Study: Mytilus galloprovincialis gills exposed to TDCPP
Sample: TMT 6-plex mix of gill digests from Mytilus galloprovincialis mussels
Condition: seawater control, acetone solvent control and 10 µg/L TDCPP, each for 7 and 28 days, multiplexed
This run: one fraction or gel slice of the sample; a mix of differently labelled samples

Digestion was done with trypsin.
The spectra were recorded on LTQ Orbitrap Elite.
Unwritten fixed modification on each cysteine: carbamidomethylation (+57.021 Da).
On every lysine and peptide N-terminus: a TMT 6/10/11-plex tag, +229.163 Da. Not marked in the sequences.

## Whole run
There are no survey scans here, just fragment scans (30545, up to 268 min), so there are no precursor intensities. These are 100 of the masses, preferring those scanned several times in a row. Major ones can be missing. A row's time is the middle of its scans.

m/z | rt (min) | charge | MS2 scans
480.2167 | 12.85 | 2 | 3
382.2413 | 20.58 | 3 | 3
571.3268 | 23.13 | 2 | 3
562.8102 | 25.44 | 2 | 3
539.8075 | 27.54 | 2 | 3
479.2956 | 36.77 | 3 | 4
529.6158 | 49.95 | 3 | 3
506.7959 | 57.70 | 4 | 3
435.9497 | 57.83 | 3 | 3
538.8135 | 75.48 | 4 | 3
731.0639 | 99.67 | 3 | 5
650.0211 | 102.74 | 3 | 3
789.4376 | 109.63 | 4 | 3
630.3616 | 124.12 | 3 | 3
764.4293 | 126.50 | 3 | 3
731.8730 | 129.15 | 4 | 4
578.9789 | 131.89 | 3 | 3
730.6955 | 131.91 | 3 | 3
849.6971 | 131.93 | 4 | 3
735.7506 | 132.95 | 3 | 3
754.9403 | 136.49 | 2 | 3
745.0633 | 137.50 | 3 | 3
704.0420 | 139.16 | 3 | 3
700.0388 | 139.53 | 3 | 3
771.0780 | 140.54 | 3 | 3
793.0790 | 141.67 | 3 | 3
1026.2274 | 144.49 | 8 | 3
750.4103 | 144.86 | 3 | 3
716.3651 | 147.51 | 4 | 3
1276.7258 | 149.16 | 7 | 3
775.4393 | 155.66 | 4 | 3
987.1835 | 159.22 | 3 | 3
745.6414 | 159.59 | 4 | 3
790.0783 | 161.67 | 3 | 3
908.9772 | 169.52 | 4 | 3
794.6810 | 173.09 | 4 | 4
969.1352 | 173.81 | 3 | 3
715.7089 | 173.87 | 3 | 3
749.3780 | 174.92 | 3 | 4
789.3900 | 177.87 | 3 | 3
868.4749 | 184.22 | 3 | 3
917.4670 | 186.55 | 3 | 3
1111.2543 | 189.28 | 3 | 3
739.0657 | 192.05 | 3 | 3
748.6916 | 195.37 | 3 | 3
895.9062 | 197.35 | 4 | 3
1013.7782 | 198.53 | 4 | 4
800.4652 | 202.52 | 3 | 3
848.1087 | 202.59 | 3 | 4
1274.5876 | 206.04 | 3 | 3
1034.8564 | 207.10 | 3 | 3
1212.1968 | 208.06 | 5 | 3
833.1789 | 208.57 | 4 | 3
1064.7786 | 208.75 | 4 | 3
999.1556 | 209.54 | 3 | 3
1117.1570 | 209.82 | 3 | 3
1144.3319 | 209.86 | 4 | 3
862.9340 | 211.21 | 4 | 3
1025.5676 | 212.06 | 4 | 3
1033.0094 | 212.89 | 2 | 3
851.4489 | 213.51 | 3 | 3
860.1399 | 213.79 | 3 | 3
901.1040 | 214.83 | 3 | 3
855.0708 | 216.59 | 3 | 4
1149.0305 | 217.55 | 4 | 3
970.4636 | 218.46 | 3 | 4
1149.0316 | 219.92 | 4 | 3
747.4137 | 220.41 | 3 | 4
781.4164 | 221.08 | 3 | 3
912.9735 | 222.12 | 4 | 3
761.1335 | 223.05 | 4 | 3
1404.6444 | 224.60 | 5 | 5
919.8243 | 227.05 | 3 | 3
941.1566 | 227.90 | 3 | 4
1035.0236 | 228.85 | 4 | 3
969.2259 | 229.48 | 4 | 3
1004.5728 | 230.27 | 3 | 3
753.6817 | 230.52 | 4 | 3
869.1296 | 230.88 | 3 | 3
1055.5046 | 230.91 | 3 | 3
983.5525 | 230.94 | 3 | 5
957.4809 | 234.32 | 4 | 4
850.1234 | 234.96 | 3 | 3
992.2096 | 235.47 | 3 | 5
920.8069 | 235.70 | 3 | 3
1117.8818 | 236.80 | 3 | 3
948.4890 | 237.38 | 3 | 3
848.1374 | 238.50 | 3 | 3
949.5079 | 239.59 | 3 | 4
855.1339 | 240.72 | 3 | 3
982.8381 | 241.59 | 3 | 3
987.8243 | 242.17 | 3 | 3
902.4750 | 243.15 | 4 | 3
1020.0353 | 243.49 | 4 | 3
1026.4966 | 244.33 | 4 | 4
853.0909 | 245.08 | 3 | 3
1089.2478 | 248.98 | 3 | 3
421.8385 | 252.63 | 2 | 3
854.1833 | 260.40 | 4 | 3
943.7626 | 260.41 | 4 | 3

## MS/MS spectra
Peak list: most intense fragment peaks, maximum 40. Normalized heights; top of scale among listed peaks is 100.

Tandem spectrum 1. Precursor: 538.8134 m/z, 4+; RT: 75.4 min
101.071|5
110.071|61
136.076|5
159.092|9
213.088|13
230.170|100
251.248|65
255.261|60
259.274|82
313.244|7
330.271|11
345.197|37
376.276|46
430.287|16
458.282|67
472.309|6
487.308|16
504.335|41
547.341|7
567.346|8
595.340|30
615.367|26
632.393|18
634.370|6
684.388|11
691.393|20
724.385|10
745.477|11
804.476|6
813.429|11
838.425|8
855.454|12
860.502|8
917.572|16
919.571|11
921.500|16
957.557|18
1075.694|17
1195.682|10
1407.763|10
Fragment assignments: 101.071 (Q immonium), 110.071 (H immonium), 213.088 (int PD), 230.170 (tag ion), 345.197 (b1), 376.276 (y1), 430.287 (a2), 458.282 (b2), 472.309 (int NK), 487.308 (y2-NH3), 504.335 (y2), 567.346 (a3), 595.340 (b3), 615.367 (y3-NH3), 632.393 (y3), 684.388 (int NKPD), 724.385 (b4), 745.477 (y4), 838.425 (b5), 860.502 (y5), 957.557 (y6), 1195.682 (b6), 1407.763 (b8)
Rank 1: DLHENKPDLQQK (firm, 99%)

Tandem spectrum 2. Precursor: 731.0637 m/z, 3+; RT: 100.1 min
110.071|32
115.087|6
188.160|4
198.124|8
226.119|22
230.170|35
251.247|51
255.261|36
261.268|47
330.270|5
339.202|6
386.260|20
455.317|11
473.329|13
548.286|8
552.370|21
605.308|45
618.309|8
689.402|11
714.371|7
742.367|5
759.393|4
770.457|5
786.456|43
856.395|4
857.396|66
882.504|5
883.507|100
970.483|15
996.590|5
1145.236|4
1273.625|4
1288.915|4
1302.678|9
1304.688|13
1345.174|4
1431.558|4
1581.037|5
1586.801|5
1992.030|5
Fragment assignments: 110.071 (H immonium), 198.124 (int PQ-CO), 226.119 (int PQ), 230.170 (tag ion), 339.202 (int LPQ), 455.317 (int PK), 548.286 (b4), 552.370 (int PPK), 605.308 (b5), 689.402 (y4), 714.371 (a6), 742.367 (b6), 786.456 (y5), 857.396 (b7), 883.507 (y6), 970.483 (b8), 996.590 (y7)
Rank 1: SSGSGHDLPQLPPKPSE (firm, 99%)

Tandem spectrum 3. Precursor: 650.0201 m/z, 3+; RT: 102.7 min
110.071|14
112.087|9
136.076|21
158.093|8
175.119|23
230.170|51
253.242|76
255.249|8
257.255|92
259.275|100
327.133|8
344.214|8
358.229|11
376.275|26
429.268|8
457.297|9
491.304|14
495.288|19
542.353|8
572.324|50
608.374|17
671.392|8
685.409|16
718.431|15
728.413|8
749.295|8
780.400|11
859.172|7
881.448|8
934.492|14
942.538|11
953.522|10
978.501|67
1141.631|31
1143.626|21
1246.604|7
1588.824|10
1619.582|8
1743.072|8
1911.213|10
Fragment assignments: 112.087 (R-NH3 immonium), 136.076 (Y immonium), 158.093 (y1-NH3), 175.119 (y1), 230.170 (tag ion), 344.214 (b1), 457.297 (b2), 572.324 (b3), 685.409 (b4), 780.400 (y6), 881.448 (y7), 953.522 (b6-NH3), 978.501 (y8)
Rank 1: NLDIERPTYTNLNR (firm, 99%)

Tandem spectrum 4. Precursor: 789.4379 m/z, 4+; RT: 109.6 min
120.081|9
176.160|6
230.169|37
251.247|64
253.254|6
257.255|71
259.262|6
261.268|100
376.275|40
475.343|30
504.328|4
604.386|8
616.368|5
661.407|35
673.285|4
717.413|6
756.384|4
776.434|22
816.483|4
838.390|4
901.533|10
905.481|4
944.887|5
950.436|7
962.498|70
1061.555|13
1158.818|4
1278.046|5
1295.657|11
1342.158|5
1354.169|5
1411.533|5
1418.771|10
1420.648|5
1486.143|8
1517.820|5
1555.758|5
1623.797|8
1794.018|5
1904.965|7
Fragment assignments: 120.081 (F immonium), 230.169 (tag ion), 376.275 (y1), 475.343 (y2), 604.386 (y3), 661.407 (y4), 776.434 (y5), 905.481 (y6), 962.498 (y7), 1295.657 (y10)
Rank 1: SLKDEGSKPTESFVGEDGEVK (good, 90%)

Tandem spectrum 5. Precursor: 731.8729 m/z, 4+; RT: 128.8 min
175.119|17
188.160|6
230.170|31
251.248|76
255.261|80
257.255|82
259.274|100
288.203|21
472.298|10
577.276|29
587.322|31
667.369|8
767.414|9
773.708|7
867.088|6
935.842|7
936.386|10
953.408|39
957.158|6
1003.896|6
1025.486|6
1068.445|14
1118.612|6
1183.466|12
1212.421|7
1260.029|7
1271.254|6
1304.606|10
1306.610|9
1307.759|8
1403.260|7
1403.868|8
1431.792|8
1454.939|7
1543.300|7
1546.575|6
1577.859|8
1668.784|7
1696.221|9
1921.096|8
Fragment assignments: 175.119 (y1), 230.170 (tag ion), 288.203 (y2), 472.298 (b2), 577.276 (y4), 587.322 (b3), 936.386 (y7-NH3), 953.408 (y7), 1068.445 (y8), 1183.466 (y9)
Rank 1: LEDYKNYKDDNFDCELR (firm, 99%)

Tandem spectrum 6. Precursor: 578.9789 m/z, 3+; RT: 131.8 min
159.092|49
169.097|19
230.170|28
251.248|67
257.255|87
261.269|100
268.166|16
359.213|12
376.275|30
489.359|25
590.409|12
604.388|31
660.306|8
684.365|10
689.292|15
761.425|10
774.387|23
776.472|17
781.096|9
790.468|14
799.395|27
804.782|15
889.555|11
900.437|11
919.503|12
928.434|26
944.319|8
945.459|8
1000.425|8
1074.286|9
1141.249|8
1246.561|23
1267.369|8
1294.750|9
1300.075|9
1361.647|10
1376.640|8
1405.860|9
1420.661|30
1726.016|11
Fragment assignments: 159.092 (W immonium), 230.170 (tag ion), 359.213 (b1), 376.275 (y1), 489.359 (y2), 604.388 (y3), 684.365 (b3-NH3), 790.468 (y4), 799.395 (b4-NH3), 919.503 (y5), 928.434 (b5-NH3), 945.459 (b5), 1246.561 (b7)
Rank 1: ERWDEWDLK (firm, 99%)

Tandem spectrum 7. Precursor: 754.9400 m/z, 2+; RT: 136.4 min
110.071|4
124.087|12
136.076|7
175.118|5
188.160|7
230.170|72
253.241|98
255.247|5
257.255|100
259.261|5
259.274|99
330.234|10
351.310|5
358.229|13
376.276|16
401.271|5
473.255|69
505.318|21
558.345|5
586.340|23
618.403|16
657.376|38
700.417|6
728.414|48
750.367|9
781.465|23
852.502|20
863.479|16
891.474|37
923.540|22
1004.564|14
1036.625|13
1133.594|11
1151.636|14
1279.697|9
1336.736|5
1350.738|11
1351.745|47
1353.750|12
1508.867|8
Fragment assignments: 136.076 (Y immonium), 230.170 (tag ion), 330.234 (a1), 358.229 (b1), 376.276 (y1), 473.255 (b2), 505.318 (y2), 558.345 (a3), 586.340 (b3), 618.403 (y3), 657.376 (b4), 700.417 (a5), 728.414 (b5), 781.465 (y4), 852.502 (y5), 863.479 (a6), 891.474 (b6), 923.540 (y6), 1004.564 (b7), 1036.625 (y7), 1133.594 (b8), 1508.867 (precursor)
Rank 1: QDIAAYIEK (firm, 99%)

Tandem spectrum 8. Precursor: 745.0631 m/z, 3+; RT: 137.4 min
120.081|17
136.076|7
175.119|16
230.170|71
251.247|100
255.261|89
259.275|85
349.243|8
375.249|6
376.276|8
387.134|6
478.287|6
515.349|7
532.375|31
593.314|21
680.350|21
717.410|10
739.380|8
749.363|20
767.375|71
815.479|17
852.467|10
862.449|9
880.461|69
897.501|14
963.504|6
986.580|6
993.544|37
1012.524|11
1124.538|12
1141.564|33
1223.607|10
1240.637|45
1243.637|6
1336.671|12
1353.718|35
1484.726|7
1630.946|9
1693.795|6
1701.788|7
Fragment assignments: 120.081 (F immonium), 136.076 (Y immonium), 175.119 (y1), 230.170 (tag ion), 349.243 (a1), 478.287 (b2), 515.349 (y2-NH3), 532.375 (y2), 593.314 (b3), 680.350 (b4), 717.410 (y4-NH3), 739.380 (precursor-NH3^3), 749.363 (b5-H2O), 767.375 (b5), 852.467 (a6), 862.449 (b6-H2O), 880.461 (b6), 897.501 (y5), 993.544 (b7), 1012.524 (y6), 1124.538 (y7-NH3), 1141.564 (y7), 1223.607 (y8-NH3), 1240.637 (y8), 1336.671 (b10), 1353.718 (y9), 1701.788 (b13)
Rank 1: FTDSSLIVEDYSDKR (firm, 99%)

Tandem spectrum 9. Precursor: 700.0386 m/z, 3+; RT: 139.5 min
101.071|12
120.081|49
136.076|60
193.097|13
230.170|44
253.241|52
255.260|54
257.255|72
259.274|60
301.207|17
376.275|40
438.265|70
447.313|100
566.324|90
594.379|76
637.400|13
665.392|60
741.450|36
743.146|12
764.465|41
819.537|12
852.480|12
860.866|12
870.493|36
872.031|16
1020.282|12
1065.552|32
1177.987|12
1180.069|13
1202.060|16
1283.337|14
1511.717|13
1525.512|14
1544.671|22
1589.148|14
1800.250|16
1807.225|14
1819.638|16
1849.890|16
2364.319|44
Fragment assignments: 101.071 (Q immonium), 120.081 (F immonium), 136.076 (Y immonium), 230.170 (tag ion), 301.207 (b1), 376.275 (y1), 438.265 (b2), 447.313 (y2), 566.324 (b3), 594.379 (y3), 637.400 (a4), 665.392 (b4), 741.450 (y4), 764.465 (b5), 852.480 (y5-H2O), 870.493 (y5), 1065.552 (b8)
Rank 1: AHQVVEDGYEFFAK (firm, 99%)

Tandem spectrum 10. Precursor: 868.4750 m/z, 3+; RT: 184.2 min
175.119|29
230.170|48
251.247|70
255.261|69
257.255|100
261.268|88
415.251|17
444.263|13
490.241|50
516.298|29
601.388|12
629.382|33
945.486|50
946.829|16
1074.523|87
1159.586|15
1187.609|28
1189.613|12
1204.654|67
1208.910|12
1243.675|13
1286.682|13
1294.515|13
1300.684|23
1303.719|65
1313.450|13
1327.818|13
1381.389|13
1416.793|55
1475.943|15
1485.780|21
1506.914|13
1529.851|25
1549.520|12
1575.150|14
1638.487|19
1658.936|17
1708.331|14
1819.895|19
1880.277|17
Fragment assignments: 175.119 (y1), 230.170 (tag ion), 415.251 (b2), 490.241 (y3), 516.298 (b3), 601.388 (a4), 629.382 (b4), 945.486 (b8), 1074.523 (b9), 1187.609 (b10), 1204.654 (y7), 1286.682 (y8-NH3), 1300.684 (b11), 1303.719 (y8), 1416.793 (y9), 1658.936 (y11)
Rank 1: GQTLGGSDELLVEIKDWER (firm, 99%)

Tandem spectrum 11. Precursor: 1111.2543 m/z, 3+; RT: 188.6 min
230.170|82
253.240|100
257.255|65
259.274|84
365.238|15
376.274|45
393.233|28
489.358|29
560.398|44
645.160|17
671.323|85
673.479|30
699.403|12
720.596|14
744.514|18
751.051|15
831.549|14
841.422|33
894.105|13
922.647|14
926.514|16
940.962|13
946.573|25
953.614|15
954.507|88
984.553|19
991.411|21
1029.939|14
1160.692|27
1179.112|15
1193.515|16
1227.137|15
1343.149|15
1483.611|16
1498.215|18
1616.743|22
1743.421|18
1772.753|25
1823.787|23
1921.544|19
Fragment assignments: 230.170 (tag ion), 365.238 (a1), 376.274 (y1), 393.233 (b1), 489.358 (y2), 560.398 (y3), 671.323 (b3), 673.479 (y4), 744.514 (y5), 831.549 (y6), 841.422 (b5), 926.514 (a6), 946.573 (y7), 954.507 (b6), 1160.692 (y9)
Rank 1: YYDLGLPYRDQTDDQVTIDSALAIK (firm, 99%)

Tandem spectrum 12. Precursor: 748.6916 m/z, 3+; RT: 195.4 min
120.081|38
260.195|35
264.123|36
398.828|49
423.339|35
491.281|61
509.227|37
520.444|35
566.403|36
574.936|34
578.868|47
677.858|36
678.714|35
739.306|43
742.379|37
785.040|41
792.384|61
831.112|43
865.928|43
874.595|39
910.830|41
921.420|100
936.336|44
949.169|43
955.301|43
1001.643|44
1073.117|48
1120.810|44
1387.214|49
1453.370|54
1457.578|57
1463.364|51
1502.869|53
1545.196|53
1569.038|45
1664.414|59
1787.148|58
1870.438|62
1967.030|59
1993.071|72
Fragment assignments: 120.081 (F immonium), 491.281 (b3), 742.379 (y6-CH4SO), 792.384 (b5), 921.420 (b6)
Rank 1: GGFWDEFEQLQQM(+15.99)EVR (tentative, 60%) / something unlisted (tentative, 40%)

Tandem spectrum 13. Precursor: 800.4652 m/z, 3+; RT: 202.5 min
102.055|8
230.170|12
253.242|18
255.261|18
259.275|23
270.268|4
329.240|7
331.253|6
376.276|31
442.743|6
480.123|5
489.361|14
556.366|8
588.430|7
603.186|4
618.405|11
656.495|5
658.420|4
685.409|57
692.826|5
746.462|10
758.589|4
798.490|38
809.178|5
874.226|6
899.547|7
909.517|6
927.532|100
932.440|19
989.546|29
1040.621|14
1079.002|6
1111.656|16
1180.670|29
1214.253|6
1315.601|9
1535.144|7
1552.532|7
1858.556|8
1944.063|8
Fragment assignments: 102.055 (E immonium), 230.170 (tag ion), 329.240 (b1), 376.276 (y1), 489.361 (y2), 556.366 (b3), 618.405 (y3), 685.409 (b4), 746.462 (y4), 798.490 (b5), 899.547 (a6), 909.517 (b6-H2O), 927.532 (b6), 989.546 (y6), 1040.621 (b7), 1111.656 (b8), 1180.670 (b9-H2O)
Rank 1: VLNELELASLVNEQEIK (firm, 99%)

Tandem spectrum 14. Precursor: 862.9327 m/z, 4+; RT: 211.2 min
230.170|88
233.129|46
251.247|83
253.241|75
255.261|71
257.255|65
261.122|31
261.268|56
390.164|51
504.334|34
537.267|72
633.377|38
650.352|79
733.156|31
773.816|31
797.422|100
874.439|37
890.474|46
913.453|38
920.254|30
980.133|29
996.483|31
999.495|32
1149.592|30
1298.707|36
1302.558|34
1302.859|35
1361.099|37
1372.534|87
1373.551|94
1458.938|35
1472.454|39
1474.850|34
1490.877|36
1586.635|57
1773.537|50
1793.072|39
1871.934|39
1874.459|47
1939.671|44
Fragment assignments: 230.170 (tag ion), 390.164 (int PYE), 504.334 (y2), 537.267 (b2), 633.377 (y3), 650.352 (b3), 797.422 (b4), 890.474 (y5), 1372.534 (b9), 1586.635 (b11)
Rank 1: FCLFDDDDDVDPYEILKQEEQK (good, 90%)

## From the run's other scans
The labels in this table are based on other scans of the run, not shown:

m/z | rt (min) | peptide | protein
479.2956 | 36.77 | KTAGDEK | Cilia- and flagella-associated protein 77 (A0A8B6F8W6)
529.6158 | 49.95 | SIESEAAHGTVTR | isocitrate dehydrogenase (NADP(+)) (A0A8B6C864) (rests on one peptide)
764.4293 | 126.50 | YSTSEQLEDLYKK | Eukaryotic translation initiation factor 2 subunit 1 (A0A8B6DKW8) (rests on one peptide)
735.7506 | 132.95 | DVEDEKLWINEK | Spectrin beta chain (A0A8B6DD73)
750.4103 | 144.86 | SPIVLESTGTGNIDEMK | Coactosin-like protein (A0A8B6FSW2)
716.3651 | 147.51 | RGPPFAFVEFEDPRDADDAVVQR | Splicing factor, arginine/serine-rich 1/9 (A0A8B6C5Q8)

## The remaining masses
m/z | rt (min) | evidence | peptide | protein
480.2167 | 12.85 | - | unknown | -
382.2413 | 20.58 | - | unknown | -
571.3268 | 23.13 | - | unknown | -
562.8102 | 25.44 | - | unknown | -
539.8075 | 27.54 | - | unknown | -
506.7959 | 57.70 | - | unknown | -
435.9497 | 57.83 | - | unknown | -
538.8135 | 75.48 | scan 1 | DLHENKPDLQQK | Nesprin-1 (A0A8B6F2T3)
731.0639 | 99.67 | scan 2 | SSGSGHDLPQLPPKPSE | Uncharacterized protein (A0A3R5Q1G5)
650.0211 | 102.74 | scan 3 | NLDIERPTYTNLNR | Tubulin alpha chain (A0A8B6G8A7)
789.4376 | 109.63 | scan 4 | SLKDEGSKPTESFVGEDGEVK | Probable glutamine--tRNA ligase (A0A8B6FWA8)
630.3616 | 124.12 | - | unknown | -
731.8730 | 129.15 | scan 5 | LEDYKNYKDDNFDCELR | Heterogeneous nuclear ribonucleoprotein K (A0A8B6C7U1)
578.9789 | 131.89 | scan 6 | ERWDEWDLK | EF-hand domain-containing protein (A0A8B6GHU1)
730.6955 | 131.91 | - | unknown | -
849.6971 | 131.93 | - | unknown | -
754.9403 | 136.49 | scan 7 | QDIAAYIEK | alanine transaminase (A0A8B6EIW3)
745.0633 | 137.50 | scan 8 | FTDSSLIVEDYSDKR | KY-like immunoglobulin-like domain-containing protein (A0A8B6E6F7)
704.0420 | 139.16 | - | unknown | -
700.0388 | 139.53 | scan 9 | AHQVVEDGYEFFAK | Serine/threonine-protein phosphatase (A0A8B6EJ43)
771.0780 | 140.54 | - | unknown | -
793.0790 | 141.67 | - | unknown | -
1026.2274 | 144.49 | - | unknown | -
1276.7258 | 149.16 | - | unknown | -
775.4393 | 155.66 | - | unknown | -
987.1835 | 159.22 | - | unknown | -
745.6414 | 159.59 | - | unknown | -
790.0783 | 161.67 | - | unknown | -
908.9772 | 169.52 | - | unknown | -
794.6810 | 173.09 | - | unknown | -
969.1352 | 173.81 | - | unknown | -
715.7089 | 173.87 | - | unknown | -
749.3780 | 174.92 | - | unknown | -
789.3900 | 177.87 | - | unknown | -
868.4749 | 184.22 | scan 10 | GQTLGGSDELLVEIKDWER | C2 domain-containing protein (A0A8B6DMF0)
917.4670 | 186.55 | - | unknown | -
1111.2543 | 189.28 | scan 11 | YYDLGLPYRDQTDDQVTIDSALAIK | Isocitrate dehydrogenase [NADP] (I1VYX4)
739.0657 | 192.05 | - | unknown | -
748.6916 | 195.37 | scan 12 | GGFWDEFEQLQQM(+15.99)EVR (uncertain) | protein-tyrosine-phosphatase (A0A8B6CWI5), if the peptide is right
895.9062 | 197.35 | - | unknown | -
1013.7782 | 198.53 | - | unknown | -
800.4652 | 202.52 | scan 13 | VLNELELASLVNEQEIK | Uncharacterized protein (A0A8B6EE40)
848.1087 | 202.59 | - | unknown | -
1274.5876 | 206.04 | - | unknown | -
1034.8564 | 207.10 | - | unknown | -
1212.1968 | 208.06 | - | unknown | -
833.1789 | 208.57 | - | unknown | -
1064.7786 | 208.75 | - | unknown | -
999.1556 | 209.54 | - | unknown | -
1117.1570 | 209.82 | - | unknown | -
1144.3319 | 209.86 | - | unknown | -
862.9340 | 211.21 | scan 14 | FCLFDDDDDVDPYEILKQEEQK | Plasminogen activator inhibitor 1 RNA-binding protein (A0A8B6ER32)
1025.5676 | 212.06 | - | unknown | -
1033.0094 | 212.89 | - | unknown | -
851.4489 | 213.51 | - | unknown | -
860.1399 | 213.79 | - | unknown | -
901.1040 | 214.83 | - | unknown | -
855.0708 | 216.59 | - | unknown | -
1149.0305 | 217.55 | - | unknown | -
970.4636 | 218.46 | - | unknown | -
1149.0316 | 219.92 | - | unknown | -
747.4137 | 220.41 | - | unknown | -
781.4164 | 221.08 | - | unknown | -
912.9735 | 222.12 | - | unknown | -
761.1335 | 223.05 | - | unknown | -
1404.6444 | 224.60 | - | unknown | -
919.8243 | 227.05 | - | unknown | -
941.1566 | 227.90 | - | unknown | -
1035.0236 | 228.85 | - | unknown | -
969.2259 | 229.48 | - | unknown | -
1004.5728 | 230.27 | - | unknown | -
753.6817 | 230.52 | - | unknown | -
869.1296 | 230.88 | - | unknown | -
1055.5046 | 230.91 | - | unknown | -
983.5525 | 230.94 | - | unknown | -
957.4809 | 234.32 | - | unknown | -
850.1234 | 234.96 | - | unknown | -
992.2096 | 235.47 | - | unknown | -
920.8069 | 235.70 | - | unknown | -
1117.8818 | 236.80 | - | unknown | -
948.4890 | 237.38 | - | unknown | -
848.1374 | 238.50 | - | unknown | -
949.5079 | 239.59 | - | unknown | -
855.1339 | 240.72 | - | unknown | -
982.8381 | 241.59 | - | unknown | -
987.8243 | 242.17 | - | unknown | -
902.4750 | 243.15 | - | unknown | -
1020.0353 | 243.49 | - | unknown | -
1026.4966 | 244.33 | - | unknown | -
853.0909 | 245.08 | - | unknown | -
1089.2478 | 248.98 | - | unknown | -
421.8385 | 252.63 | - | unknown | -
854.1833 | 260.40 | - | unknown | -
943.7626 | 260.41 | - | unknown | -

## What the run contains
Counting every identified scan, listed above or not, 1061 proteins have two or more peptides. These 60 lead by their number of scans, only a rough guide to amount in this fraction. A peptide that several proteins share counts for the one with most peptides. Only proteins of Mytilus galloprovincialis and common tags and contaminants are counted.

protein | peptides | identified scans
Rootletin (MGAL_10B030738, A0A8B6DTX0) | 55 | 85
Tubulin beta chain (MGAL_10B065237, A0A8B6EYF6) | 21 | 66
Actin (MGAL_10B092169A, A0A8B6GYR0) | 32 | 55
Collagen, type VI, alpha (MGAL_10B022863, A0A8B6H779) | 35 | 43
Tubulin alpha chain (MGAL_10B003789, A0A8B6G8A7) | 18 | 42
Putative C1q domain containing protein MgC1q6 (MgC1q6, F0V443) | 12 | 40
Spectrin alpha (MGAL_10B045158, A0A8B6D810) | 33 | 38
Myosin heavy chain (MHC, Q9U0S7) | 31 | 38
Uncharacterized protein (MGAL_10B077567, A0A8B6HIV7) | 29 | 38
Myosin heavy chain (MGAL_10B062845, A0A8B6EPW8) | 32 | 37
Dynein heavy chain, axonemal (MGAL_10B063050, A0A8B6DPS1) | 30 | 33
Calponin-homology (CH) domain-containing protein (MGAL_10B092334B, A0A8B6CDM1) | 27 | 33
SCO-spondin (MGAL_10B040589, A0A8B6DPQ0) | 26 | 30
ATP synthase subunit alpha (MGAL_10B056553, A0A8B6CRC1) | 17 | 27
Endoplasmic reticulum chaperone BIP (MGAL_10B043700, A0A8B6DZ82) | 20 | 26
Major vault protein (MGAL_10B062589, A0A8B6C847) | 17 | 24
EF-hand domain-containing protein (MGAL_10B074860, A0A8B6GHU1) | 17 | 24
Tropomyosin (P91958) | 18 | 23
Clathrin heavy chain (MGAL_10B026917, A0A8B6GYC9) | 18 | 22
Heat shock 70kDa protein 1/8 (MGAL_10B072421, A0A8B6E734) | 17 | 22
Tektin (MGAL_10B026084, A0A8B6GHQ1) | 18 | 21
Spectrin beta chain (MGAL_10B079156, A0A8B6DD73) | 18 | 21
Uncharacterized protein (MGAL_10B067132, A0A8B6CJ24) | 16 | 21
Mitochondria-eating protein (MGAL_10B062351, A0A8B6E8G2) | 15 | 21
Protein disulfide-isomerase (MGAL_10B011470, A0A8B6EJ02) | 14 | 20
ATP synthase subunit beta (MGAL_10B034457, A0A8B6H7T7) | 11 | 20
Spectrin beta (MGAL_10B018928, A0A8B6F9T9) | 19 | 19
Ribosome-binding protein 1 (MGAL_10B058790, A0A8B6CZE9) | 17 | 19
Fibrillin 1 (MGAL_10B036187, A0A8B6GUZ8) | 16 | 19
Tektin (MGAL_10B089700, A0A8B6FPY5) | 14 | 19
Thymosin beta (MGAL_10B004180, A0A8B6DFA7) | 14 | 18
Tektin (MGAL_10B037938, A0A8B6HQ37) | 13 | 18
Heat shock protein 90kDa beta (MGAL_10B072105, A0A8B6BR27) | 16 | 17
Transitional endoplasmic reticulum ATPase (MGAL_10B073396, A0A8B6DJV9) | 11 | 17
Creatine kinase (MGAL_10B039074, A0A8B6G3F1) | 11 | 17
Heparan sulfate proteoglycan 2 (Perlecan) (MGAL_10B082162, A0A8B6H9R0) | 14 | 16
Cilia- and flagella-associated protein 52 (MGAL_10B001366, A0A8B6F1U6) | 13 | 16
Transglutaminase-like domain-containing protein (MGAL_10B086807, A0A8B6H439) | 12 | 16
Rootletin (MGAL_10B000947, A0A8B6DRF6) | 11 | 16
Histone H2B (H2B, Q6WV89) | 6 | 16
Hemicentin (MGAL_10B052986, A0A8B6GHQ6) | 14 | 15
Golgin subfamily B member 1 (MGAL_10B045670, A0A8B6HSS0) | 14 | 15
Uncharacterized protein (MGAL_10B032120, A0A8B6CYA5) | 12 | 15
Tektin (MGAL_10B039022, A0A8B6CY60) | 12 | 15
Actin-modulator (MGAL_10B082711, A0A8B6HGI4) | 11 | 15
Plastin-3 (MGAL_10B016256, A0A8B6C763) | 10 | 15
Dynein heavy chain, axonemal (MGAL_10B085544, A0A8B6FT09) | 13 | 14
Isocitrate dehydrogenase [NADP] (I1VYX4) | 13 | 14
Actinin alpha (MGAL_10B074205, A0A8B6H3U1) | 12 | 14
Dynein heavy chain, axonemal (MGAL_10B002920, A0A8B6BVQ6) | 11 | 14
Nesprin-1 (MGAL_10B088968, A0A8B6F2T3) | 10 | 14
Histone H2A (MGAL_10B000810, A0A8B6F4A1) | 9 | 14
Uncharacterized protein (MGAL_10B086790, A0A8B6C5U0) | 9 | 14
Filamin (MGAL_10B000650, A0A8B6DL76) | 12 | 13
Uncharacterized protein (MGAL_10B066059, A0A8B6BJB1) | 12 | 13
Radixin (MGAL_10B004859, A0A8B6D4L6) | 11 | 13
phosphoenolpyruvate carboxykinase (GTP) (MGAL_10B018446, A0A8B6CG53) | 10 | 13
Heterogeneous nuclear ribonucleoprotein R (MGAL_10B033442, A0A8B6EPK5) | 10 | 13
IF rod domain-containing protein (MGAL_10B045472, A0A8B6FYZ0) | 10 | 13
Tektin (MGAL_10B025588, A0A8B6GPN2) | 10 | 13